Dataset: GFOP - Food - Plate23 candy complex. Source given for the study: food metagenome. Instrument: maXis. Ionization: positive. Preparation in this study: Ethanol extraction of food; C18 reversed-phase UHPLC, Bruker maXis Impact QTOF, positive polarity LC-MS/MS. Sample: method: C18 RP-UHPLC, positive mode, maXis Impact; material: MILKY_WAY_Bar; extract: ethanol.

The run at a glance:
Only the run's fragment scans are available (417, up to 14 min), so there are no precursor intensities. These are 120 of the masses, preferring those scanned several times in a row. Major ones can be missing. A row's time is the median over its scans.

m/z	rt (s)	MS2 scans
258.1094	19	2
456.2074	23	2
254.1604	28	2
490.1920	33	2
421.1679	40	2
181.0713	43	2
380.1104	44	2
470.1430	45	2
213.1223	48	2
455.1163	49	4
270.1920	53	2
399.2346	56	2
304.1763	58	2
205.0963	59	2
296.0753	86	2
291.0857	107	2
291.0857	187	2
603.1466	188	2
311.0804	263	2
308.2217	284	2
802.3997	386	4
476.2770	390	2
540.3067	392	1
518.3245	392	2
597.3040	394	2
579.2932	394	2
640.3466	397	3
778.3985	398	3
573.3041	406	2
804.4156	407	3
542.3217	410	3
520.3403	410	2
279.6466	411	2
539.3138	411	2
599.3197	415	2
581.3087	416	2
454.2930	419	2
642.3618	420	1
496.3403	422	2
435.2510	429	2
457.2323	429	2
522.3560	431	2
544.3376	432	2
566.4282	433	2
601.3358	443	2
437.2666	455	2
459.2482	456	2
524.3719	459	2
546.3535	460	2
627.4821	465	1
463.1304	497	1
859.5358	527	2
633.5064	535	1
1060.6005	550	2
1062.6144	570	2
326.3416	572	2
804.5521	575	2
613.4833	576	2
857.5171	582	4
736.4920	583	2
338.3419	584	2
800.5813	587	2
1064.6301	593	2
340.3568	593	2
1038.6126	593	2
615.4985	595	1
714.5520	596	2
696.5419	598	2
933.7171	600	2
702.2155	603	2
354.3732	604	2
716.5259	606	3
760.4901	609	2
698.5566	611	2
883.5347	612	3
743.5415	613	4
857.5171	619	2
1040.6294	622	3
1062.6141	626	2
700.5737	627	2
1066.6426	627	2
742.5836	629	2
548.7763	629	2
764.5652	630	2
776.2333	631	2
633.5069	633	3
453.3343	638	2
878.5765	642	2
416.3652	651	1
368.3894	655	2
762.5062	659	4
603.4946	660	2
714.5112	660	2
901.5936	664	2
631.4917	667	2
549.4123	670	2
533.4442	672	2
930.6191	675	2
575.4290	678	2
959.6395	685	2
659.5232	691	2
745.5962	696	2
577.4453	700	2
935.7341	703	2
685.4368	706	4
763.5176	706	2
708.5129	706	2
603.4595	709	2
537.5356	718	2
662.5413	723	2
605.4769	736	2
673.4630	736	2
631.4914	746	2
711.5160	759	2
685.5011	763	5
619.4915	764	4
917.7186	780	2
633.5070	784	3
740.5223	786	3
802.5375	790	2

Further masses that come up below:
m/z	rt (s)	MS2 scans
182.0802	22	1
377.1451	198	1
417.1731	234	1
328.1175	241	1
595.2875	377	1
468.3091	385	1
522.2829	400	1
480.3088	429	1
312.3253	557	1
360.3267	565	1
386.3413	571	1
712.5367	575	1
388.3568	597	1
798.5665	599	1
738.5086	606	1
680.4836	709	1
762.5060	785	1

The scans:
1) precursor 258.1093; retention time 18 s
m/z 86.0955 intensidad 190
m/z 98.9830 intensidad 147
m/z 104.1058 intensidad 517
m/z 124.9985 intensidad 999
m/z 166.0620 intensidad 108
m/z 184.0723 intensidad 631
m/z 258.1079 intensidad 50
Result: Putatively Glycero-3-phosphocholine (C8H20NO6P, [M+H]+): C[N+](C)(C)CCOP(=O)([O-])OCC(O)CO A positional isomer or stereoisomer could give the same spectrum.
Peaks:
  86.0955 = C5H12N+
  98.9830 = H4O4P+
  104.1058 = C5H14NO+ choline
  124.9985 = C2H6O4P+
  166.0620 = C5H13NO3P+ (loss of C3H8O3)
  184.0723 = C5H15NO4P+ phosphocholine head group
  258.1079 = C8H21NO6P+ precursor

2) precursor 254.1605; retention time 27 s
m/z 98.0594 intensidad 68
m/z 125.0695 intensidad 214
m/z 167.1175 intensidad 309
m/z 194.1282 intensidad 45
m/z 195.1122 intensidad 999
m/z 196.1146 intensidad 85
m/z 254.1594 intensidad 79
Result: Tentatively Verpacamide A, NC(N)=NCCCC1NC(=O)C2CCCN2C1=O or a related isomer (C11H19N5O2, [M+H]+).
Peaks:
  98.0594 = C5H8NO+
  125.0695 = C6H9N2O+
  167.1175 = C9H15N2O+ (loss of C2H5N3O)
  194.1282 = C10H16N3O+ (loss of CH4N2O)
  195.1122 = C10H15N2O2+ (loss of CH5N3)
  254.1594 = C11H20N5O2+ precursor

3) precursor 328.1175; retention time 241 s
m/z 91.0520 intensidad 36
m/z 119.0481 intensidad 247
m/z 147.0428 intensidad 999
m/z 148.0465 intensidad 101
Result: Putatively N-Coumaroyltyrosine (C18H17NO5, [M+H]+): c1cc(O)ccc1C=CC(O)=NC(Cc1ccc(O)cc1)C(=O)O The spectrum does not separate it from O=C(CCc1ccc(O)cc1)N=C(Cc1ccc(O)cc1)C(=O)O.
Peaks:
  119.0481 = C8H7O+
  147.0428 = C9H7O2+

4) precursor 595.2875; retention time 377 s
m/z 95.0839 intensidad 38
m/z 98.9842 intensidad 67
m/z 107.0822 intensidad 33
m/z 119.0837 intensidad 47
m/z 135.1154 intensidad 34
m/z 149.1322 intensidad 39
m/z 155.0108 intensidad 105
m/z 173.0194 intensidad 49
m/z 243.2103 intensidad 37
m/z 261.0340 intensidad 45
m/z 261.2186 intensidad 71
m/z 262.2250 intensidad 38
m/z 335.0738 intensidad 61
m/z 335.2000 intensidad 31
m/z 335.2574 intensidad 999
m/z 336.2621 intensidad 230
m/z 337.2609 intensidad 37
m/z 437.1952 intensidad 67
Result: Likely the lipid LPI 18:3 (C27H47O12P, [M+H]+).
Peaks:
  98.9842 = H4O4P+
  119.0837 = C9H11+
  173.0194 = C3H10O6P+
  261.0340 = C6H14O9P+
  261.2186 = C18H29O+
  335.2574 = C21H35O3+

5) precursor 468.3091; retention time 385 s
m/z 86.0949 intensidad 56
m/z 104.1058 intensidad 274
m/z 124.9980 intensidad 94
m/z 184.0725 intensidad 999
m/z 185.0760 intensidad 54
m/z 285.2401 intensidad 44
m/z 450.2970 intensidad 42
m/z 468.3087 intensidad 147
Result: lysophosphatidylcholine; LPC 14:0; C22H46NO7P; [M+H]+.
Peaks:
  86.0949 = C5H12N+
  104.1058 = C5H14NO+
  124.9980 = C2H6O4P+
  184.0725 = C5H15NO4P+
  285.2401 = C17H33O3+
  450.2970 = C22H45NO6P+ (loss of H2O)
  468.3087 = C22H47NO7P+ precursor

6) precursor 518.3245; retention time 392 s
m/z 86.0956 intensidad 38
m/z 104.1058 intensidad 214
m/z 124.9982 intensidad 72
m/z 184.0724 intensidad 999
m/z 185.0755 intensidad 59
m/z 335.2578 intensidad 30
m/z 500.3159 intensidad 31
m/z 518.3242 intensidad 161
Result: Fragments are those of a lysophosphatidylcholine. Mass fits LPC 18:3, C26H48NO7P, as [M+H]+. Double-bond position and branching are not determined.
Peaks:
  104.1058 = C5H14NO+
  124.9982 = C2H6O4P+
  184.0724 = C5H15NO4P+
  518.3242 = C26H49NO7P+ precursor

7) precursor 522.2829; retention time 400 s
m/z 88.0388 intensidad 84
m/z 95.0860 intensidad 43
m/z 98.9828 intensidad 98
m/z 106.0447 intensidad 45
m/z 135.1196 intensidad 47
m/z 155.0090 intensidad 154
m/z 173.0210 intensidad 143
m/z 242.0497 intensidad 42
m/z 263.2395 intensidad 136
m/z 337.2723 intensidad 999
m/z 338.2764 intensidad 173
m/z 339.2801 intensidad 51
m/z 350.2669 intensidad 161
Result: Likely the lipid LPS 18:2 (C24H44NO9P, [M+H]+).
Peaks:
  88.0388 = C3H6NO2+
  95.0860 = C7H11+
  98.9828 = H4O4P+
  155.0090 = C3H8O5P+
  337.2723 = C21H37O3+
  350.2669 = C21H36NO3+

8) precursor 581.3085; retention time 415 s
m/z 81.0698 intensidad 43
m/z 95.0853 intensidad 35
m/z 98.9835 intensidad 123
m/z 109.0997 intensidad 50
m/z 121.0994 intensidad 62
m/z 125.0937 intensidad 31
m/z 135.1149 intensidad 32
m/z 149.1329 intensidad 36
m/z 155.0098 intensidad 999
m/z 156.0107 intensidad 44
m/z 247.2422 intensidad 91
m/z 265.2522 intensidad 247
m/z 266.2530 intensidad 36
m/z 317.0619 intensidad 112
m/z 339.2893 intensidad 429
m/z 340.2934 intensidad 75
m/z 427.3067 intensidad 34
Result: Tentatively the lipid LPI 18:1 (C27H51O12P, [M+H-H2O]+).
Peaks:
  81.0698 = C6H9+
  98.9835 = H4O4P+
  109.0997 = C8H13+
  121.0994 = C9H13+
  155.0098 = C3H8O5P+
  265.2522 = C18H33O+

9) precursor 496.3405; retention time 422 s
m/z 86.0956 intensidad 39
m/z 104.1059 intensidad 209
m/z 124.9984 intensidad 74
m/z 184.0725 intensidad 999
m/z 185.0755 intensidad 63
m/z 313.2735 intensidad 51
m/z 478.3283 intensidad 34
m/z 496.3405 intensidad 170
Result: Level 3: LPC 16:0 | C24H50NO7P | [M+H]+. The spectrum gives chain length, not branching or attachment site.
Peaks:
  104.1059 = C5H14NO+
  124.9984 = C2H6O4P+
  184.0725 = C5H15NO4P+
  496.3405 = C24H51NO7P+ precursor

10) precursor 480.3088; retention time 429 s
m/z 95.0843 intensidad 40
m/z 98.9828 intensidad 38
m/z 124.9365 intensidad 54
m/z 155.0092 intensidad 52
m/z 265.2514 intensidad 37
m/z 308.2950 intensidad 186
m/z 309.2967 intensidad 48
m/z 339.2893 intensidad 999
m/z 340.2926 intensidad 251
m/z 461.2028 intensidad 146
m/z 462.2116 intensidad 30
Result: Fragments are those of a lysophosphatidylethanolamine. Mass fits LPE 18:1, C23H46NO7P, as [M+H]+.
Peaks:
  95.0843 = C7H11+
  155.0092 = C3H8O5P+

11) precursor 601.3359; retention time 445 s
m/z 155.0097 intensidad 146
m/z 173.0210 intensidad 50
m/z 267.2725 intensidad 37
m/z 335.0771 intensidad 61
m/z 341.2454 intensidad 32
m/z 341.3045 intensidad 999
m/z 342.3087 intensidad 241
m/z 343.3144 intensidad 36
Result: Likely the lipid LPI 18:0 (C27H53O12P, [M+H]+).
Peaks:
  155.0097 = C3H8O5P+
  341.3045 = C21H41O3+

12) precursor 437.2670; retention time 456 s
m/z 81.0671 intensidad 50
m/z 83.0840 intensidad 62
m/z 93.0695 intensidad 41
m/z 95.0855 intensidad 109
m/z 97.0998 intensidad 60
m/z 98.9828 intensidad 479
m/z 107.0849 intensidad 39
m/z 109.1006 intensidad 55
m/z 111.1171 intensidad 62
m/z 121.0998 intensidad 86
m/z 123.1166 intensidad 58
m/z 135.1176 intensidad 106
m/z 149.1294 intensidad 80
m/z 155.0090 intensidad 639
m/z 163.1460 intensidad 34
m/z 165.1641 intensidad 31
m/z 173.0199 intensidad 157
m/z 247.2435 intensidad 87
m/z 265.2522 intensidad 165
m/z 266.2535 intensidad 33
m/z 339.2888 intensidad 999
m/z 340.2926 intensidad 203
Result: LPA 18:1, C21H41O7P, [M+H]+ (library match).
Peaks:
  83.0840 = C6H11+
  93.0695 = C7H9+
  95.0855 = C7H11+
  97.0998 = C7H13+
  98.9828 = H4O4P+
  107.0849 = C8H11+
  109.1006 = C8H13+
  111.1171 = C8H15+
  121.0998 = C9H13+
  123.1166 = C9H15+
  155.0090 = C3H8O5P+
  163.1460 = C12H19+
  173.0199 = C3H10O6P+
  265.2522 = C18H33O+
  339.2888 = C21H39O3+ (loss of H3PO4)

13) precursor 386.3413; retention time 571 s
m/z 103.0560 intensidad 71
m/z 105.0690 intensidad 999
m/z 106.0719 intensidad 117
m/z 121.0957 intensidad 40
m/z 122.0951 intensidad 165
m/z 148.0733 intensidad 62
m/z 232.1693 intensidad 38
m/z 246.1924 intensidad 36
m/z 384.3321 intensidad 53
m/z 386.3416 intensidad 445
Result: Tentatively the lipid FA 18:1 amide of phenethylamine (C26H43NO, [M+H]+).
Peaks:
  105.0690 = C8H9+
  122.0951 = C8H12N+
  148.0733 = C9H10NO+
  386.3416 = C26H44NO+ precursor

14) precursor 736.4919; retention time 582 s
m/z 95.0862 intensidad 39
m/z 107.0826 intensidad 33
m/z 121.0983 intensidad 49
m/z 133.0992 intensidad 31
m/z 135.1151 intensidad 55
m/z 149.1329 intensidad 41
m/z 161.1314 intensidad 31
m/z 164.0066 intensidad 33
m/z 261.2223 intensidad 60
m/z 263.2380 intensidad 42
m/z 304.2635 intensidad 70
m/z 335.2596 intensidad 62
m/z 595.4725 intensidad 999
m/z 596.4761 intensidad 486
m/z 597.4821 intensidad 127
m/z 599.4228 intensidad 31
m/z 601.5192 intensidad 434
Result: Lipid: PE 36:6 (C41H70NO8P, [M+H]+). Only the total of carbons and double bonds is known.
Peaks:
  135.1151 = C10H15+

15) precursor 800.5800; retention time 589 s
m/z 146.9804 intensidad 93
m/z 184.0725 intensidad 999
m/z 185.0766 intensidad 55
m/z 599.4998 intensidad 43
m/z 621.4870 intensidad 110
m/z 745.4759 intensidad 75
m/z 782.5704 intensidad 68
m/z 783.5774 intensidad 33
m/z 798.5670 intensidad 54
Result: Tentatively the lipid PC 36:3;O (C44H82NO9P, [M+H]+).
Peaks:
  184.0725 = C5H15NO4P+
  599.4998 = C39H67O4+

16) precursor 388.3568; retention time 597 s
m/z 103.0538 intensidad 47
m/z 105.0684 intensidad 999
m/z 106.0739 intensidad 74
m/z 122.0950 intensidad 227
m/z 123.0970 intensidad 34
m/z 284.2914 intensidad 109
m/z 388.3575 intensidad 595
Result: Tentatively N-(2-phenylethyl)octadecanamide, CCCCCCCCCCCCCCCCCC(=O)NCCc1ccccc1 or a related isomer (C26H45NO, [M+H]+). This structure is predicted, not taken from a compound database. Likely class: Fatty Acyls.
Peaks:
  103.0538 = C8H7+
  105.0684 = C8H9+
  122.0950 = C8H12N+
  284.2914 = C18H38NO+
  388.3575 = C26H46NO+ precursor

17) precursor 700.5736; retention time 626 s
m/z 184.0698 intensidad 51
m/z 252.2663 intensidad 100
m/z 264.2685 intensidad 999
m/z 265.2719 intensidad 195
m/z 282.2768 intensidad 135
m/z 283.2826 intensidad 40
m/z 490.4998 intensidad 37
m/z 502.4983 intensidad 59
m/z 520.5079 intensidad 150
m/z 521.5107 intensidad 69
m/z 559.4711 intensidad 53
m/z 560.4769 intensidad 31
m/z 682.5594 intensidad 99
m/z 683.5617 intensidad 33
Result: Fragments are those of a hexosylceramide. Mass fits HexCer 18:1;O2/16:0, C40H77NO8, as [M+H]+.
Peaks:
  252.2663 = C17H34N+
  282.2768 = C18H36NO+
  520.5079 = C34H66NO2+
  682.5594 = C40H76NO7+ (loss of H2O)

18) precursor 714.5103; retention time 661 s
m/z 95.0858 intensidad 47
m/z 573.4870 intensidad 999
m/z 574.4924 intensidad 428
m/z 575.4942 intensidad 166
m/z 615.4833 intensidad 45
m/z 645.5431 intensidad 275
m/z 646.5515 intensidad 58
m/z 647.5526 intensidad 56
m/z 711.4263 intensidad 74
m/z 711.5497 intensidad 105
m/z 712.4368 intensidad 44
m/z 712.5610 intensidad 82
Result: Fragments are those of a phosphatidylethanolamine. Mass fits PE 34:3, C39H72NO8P, as [M+H]+. Sum composition; the individual chains are not resolved.
Peaks:
  95.0858 = C7H11+
  573.4870 = C37H65O4+

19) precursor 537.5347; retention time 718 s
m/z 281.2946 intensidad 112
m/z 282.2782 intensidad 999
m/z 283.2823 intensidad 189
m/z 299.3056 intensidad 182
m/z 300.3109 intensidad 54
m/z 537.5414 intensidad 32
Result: Tentatively N-[2-(hexadecanoylamino)ethyl]hexadecanamide, CCCCCCCCCCCCCCCC(=O)NCCNC(=O)CCCCCCCCCCCCCCC or a related isomer (C34H68N2O2, [M+H]+).
Peaks:
  281.2946 = C18H37N2+
  282.2782 = C18H36NO+

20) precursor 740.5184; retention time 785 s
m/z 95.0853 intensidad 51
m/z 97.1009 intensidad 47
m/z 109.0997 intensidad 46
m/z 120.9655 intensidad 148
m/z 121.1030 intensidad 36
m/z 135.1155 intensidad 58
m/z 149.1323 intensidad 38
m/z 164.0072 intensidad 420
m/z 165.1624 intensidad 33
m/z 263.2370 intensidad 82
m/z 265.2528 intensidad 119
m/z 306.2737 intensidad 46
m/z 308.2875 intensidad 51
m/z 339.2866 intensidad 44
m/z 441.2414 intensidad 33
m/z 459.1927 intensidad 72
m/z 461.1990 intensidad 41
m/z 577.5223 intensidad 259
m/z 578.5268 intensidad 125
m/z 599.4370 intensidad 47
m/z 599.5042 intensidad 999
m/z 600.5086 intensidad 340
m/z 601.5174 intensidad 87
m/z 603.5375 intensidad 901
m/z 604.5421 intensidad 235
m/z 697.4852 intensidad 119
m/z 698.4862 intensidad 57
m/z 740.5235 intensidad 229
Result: phosphatidylethanolamine; PE 36:4; C41H74NO8P; [M+H]+.
Peaks:
  95.0853 = C7H11+
  97.1009 = C7H13+
  109.0997 = C8H13+
  135.1155 = C10H15+
  339.2866 = C21H39O3+
  599.4370 = C34H64O6P+
  601.5174 = C39H69O4+
  740.5235 = C41H75NO8P+ precursor

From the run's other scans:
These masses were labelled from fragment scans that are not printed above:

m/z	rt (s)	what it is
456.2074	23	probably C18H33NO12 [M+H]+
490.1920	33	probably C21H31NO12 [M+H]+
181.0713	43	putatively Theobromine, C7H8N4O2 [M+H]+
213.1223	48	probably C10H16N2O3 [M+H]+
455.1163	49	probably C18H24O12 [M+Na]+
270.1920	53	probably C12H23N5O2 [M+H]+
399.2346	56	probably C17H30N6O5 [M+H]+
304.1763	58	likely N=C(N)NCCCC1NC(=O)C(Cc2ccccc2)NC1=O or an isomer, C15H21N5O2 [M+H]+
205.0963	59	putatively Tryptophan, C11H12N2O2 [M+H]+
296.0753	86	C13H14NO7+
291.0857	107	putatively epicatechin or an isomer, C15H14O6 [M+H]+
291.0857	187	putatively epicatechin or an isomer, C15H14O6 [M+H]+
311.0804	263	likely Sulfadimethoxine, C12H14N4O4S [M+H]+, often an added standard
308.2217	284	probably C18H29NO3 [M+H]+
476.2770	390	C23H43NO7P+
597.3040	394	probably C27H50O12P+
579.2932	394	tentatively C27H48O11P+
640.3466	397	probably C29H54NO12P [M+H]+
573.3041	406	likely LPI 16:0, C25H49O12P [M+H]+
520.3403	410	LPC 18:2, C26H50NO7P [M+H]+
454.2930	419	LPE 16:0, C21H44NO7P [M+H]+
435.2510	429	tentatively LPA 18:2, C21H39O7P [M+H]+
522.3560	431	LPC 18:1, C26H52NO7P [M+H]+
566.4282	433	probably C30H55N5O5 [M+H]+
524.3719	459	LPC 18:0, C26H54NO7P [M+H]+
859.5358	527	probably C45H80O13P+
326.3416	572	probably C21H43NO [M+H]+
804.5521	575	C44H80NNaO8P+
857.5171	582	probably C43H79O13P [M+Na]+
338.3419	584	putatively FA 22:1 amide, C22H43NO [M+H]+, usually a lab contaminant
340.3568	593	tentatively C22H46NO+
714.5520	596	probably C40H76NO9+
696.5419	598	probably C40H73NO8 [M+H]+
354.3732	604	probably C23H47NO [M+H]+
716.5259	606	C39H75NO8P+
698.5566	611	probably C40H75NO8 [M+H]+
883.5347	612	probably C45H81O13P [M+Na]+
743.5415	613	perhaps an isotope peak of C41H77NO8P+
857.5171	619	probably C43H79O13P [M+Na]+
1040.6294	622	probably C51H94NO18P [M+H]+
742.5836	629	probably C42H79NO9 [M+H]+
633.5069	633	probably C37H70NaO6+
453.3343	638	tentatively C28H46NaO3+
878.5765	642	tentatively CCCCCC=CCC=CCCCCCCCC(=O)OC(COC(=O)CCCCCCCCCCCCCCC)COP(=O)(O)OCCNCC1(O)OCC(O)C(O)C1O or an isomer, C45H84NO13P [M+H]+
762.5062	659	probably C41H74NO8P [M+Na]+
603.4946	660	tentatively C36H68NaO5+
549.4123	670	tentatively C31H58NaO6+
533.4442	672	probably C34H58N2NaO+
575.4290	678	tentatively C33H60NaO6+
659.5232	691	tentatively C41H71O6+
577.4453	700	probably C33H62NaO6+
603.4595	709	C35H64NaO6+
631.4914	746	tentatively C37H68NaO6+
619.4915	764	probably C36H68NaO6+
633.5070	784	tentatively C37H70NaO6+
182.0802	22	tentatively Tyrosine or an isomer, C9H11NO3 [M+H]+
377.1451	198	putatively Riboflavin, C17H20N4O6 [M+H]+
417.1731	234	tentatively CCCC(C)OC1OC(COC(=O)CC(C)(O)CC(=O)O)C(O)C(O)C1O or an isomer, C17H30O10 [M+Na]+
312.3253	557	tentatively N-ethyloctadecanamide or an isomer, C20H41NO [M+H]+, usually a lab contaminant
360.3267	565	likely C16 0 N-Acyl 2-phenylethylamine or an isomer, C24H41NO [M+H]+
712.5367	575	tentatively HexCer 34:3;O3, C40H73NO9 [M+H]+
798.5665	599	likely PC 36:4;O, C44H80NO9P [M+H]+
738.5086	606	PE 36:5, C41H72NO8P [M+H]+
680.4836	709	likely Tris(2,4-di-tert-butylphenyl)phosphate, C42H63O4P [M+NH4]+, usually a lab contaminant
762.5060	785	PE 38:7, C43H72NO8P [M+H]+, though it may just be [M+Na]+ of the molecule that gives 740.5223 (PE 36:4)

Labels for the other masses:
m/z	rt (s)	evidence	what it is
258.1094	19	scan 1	putatively Glycero-3-phosphocholine, C8H20NO6P [M+H]+
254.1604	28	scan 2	tentatively Verpacamide A or an isomer, C11H19N5O2 [M+H]+
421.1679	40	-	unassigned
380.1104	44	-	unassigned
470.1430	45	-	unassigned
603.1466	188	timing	probably [2M+Na]+ of the molecule that gives 291.0857 (putatively epicatechin or an isomer)
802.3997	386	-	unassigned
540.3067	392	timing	probably [M+Na]+ of the molecule that gives 518.3245 (LPC 18:3)
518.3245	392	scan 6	LPC 18:3, C26H48NO7P [M+H]+
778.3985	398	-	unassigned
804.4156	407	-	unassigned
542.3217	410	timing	probably [M+Na]+ of the molecule that gives 520.3403 (LPC 18:2)
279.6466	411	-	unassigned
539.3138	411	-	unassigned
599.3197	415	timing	probably [M+H]+ of the molecule that gives 581.3087 (tentatively LPI 18:1)
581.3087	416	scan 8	tentatively LPI 18:1, C27H51O12P [M+H-H2O]+
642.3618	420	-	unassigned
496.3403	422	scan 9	LPC 16:0, C24H50NO7P [M+H]+
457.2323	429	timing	probably [M+Na]+ of the molecule that gives 435.2510 (tentatively LPA 18:2)
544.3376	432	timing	probably [M+Na]+ of the molecule that gives 522.3560 (LPC 18:1)
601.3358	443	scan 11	likely LPI 18:0, C27H53O12P [M+H]+
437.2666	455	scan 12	putatively LPA 18:1, C21H41O7P [M+H]+
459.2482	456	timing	probably [M+Na]+ of the molecule that gives 437.2666 (putatively LPA 18:1)
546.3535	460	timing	probably [M+Na]+ of the molecule that gives 524.3719 (LPC 18:0)
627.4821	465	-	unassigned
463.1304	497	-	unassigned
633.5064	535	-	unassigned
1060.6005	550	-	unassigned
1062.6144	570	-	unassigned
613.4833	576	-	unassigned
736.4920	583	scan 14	PE 36:6, C41H70NO8P [M+H]+
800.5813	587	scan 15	tentatively PC 36:3;O, C44H82NO9P [M+H]+
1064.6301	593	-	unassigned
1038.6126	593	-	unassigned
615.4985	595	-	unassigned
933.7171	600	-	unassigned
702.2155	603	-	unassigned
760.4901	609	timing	probably [M+Na]+ of the molecule that gives 738.5086 (PE 36:5)
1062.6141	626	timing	probably [M+Na]+ of the molecule that gives 1040.6294 (C51H94NO18P)
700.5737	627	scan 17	HexCer 18:1;O2/16:0, C40H77NO8 [M+H]+
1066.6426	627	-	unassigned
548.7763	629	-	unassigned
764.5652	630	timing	probably [M+Na]+ of the molecule that gives 742.5836 (C42H79NO9)
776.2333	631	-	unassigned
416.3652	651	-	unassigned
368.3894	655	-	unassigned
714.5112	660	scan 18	PE 34:3, C39H72NO8P [M+H]+
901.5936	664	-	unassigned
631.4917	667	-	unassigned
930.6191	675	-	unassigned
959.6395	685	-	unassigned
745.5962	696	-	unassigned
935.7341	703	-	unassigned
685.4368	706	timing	probably [M+Na]+ of the molecule that gives 680.4836 (likely Tris(2,4-di-tert-butylphenyl)phosphate), usually a lab contaminant
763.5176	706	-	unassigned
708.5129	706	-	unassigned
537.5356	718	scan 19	tentatively N-[2-(hexadecanoylamino)ethyl]hexadecanamide or an isomer, C34H68N2O2 [M+H]+, usually a lab contaminant
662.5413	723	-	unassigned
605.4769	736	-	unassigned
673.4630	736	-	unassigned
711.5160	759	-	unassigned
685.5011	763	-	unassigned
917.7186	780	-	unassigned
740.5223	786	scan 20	PE 36:4, C41H74NO8P [M+H]+
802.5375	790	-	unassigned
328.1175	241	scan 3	putatively N-Coumaroyltyrosine or an isomer, C18H17NO5 [M+H]+
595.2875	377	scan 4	likely LPI 18:3, C27H47O12P [M+H]+
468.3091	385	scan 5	LPC 14:0, C22H46NO7P [M+H]+
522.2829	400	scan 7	likely LPS 18:2, C24H44NO9P [M+H]+
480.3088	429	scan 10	LPE 18:1, C23H46NO7P [M+H]+
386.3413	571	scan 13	tentatively FA 18:1 amide of phenethylamine, C26H43NO [M+H]+
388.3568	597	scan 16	tentatively N-(2-phenylethyl)octadecanamide or an isomer, C26H45NO [M+H]+

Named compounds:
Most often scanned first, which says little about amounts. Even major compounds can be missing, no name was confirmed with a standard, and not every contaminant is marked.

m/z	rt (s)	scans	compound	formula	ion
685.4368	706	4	likely Tris(2,4-di-tert-butylphenyl)phosphate, usually a lab contaminant	C42H63O4P	probably [M+Na]+
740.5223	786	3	PE 36:4	C41H74NO8P	[M+H]+
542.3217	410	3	LPC 18:2	C26H50NO7P	probably [M+Na]+
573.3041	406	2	likely LPI 16:0	C25H49O12P	[M+H]+
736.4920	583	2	PE 36:6	C41H70NO8P	[M+H]+
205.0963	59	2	putatively Tryptophan	C11H12N2O2	[M+H]+
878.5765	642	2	tentatively CCCCCC=CCC=CCCCCCCCC(=O)OC(COC(=O)CCCCCCCCCCCCCCC)COP(=O)(O)OCCNCC1(O)OCC(O)C(O)C1O or an isomer	C45H84NO13P	[M+H]+
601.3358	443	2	likely LPI 18:0	C27H53O12P	[M+H]+
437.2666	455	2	putatively LPA 18:1	C21H41O7P	[M+H]+
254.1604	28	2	tentatively Verpacamide A or an isomer	C11H19N5O2	[M+H]+
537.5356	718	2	tentatively N-[2-(hexadecanoylamino)ethyl]hexadecanamide or an isomer, usually a lab contaminant	C34H68N2O2	[M+H]+
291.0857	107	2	putatively epicatechin or an isomer	C15H14O6	[M+H]+
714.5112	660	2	PE 34:3	C39H72NO8P	[M+H]+
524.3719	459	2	LPC 18:0	C26H54NO7P	[M+H]+
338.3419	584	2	putatively FA 22:1 amide, usually a lab contaminant	C22H43NO	[M+H]+
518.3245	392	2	LPC 18:3	C26H48NO7P	[M+H]+
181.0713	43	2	putatively Theobromine	C7H8N4O2	[M+H]+
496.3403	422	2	LPC 16:0	C24H50NO7P	[M+H]+
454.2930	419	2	LPE 16:0	C21H44NO7P	[M+H]+
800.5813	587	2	tentatively PC 36:3;O	C44H82NO9P	[M+H]+
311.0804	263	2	likely Sulfadimethoxine, often an added standard	C12H14N4O4S	[M+H]+
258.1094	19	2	putatively Glycero-3-phosphocholine	C8H20NO6P	[M+H]+
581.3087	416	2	tentatively LPI 18:1	C27H51O12P	[M+H-H2O]+
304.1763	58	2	likely N=C(N)NCCCC1NC(=O)C(Cc2ccccc2)NC1=O or an isomer	C15H21N5O2	[M+H]+
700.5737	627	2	HexCer 18:1;O2/16:0	C40H77NO8	[M+H]+
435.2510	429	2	tentatively LPA 18:2	C21H39O7P	[M+H]+
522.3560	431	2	LPC 18:1	C26H52NO7P	[M+H]+
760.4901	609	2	PE 36:5	C41H72NO8P	probably [M+Na]+
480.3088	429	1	LPE 18:1	C23H46NO7P	[M+H]+
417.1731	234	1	tentatively CCCC(C)OC1OC(COC(=O)CC(C)(O)CC(=O)O)C(O)C(O)C1O or an isomer	C17H30O10	[M+Na]+
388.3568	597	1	tentatively N-(2-phenylethyl)octadecanamide or an isomer	C26H45NO	[M+H]+
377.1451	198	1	putatively Riboflavin	C17H20N4O6	[M+H]+
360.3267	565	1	likely C16 0 N-Acyl 2-phenylethylamine or an isomer	C24H41NO	[M+H]+
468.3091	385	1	LPC 14:0	C22H46NO7P	[M+H]+
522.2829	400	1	likely LPS 18:2	C24H44NO9P	[M+H]+
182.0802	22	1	tentatively Tyrosine or an isomer	C9H11NO3	[M+H]+
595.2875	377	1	likely LPI 18:3	C27H47O12P	[M+H]+
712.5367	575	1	tentatively HexCer 34:3;O3	C40H73NO9	[M+H]+
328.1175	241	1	putatively N-Coumaroyltyrosine or an isomer	C18H17NO5	[M+H]+
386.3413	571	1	tentatively FA 18:1 amide of phenethylamine	C26H43NO	[M+H]+
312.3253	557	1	tentatively N-ethyloctadecanamide or an isomer, usually a lab contaminant	C20H41NO	[M+H]+
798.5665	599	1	likely PC 36:4;O	C44H80NO9P	[M+H]+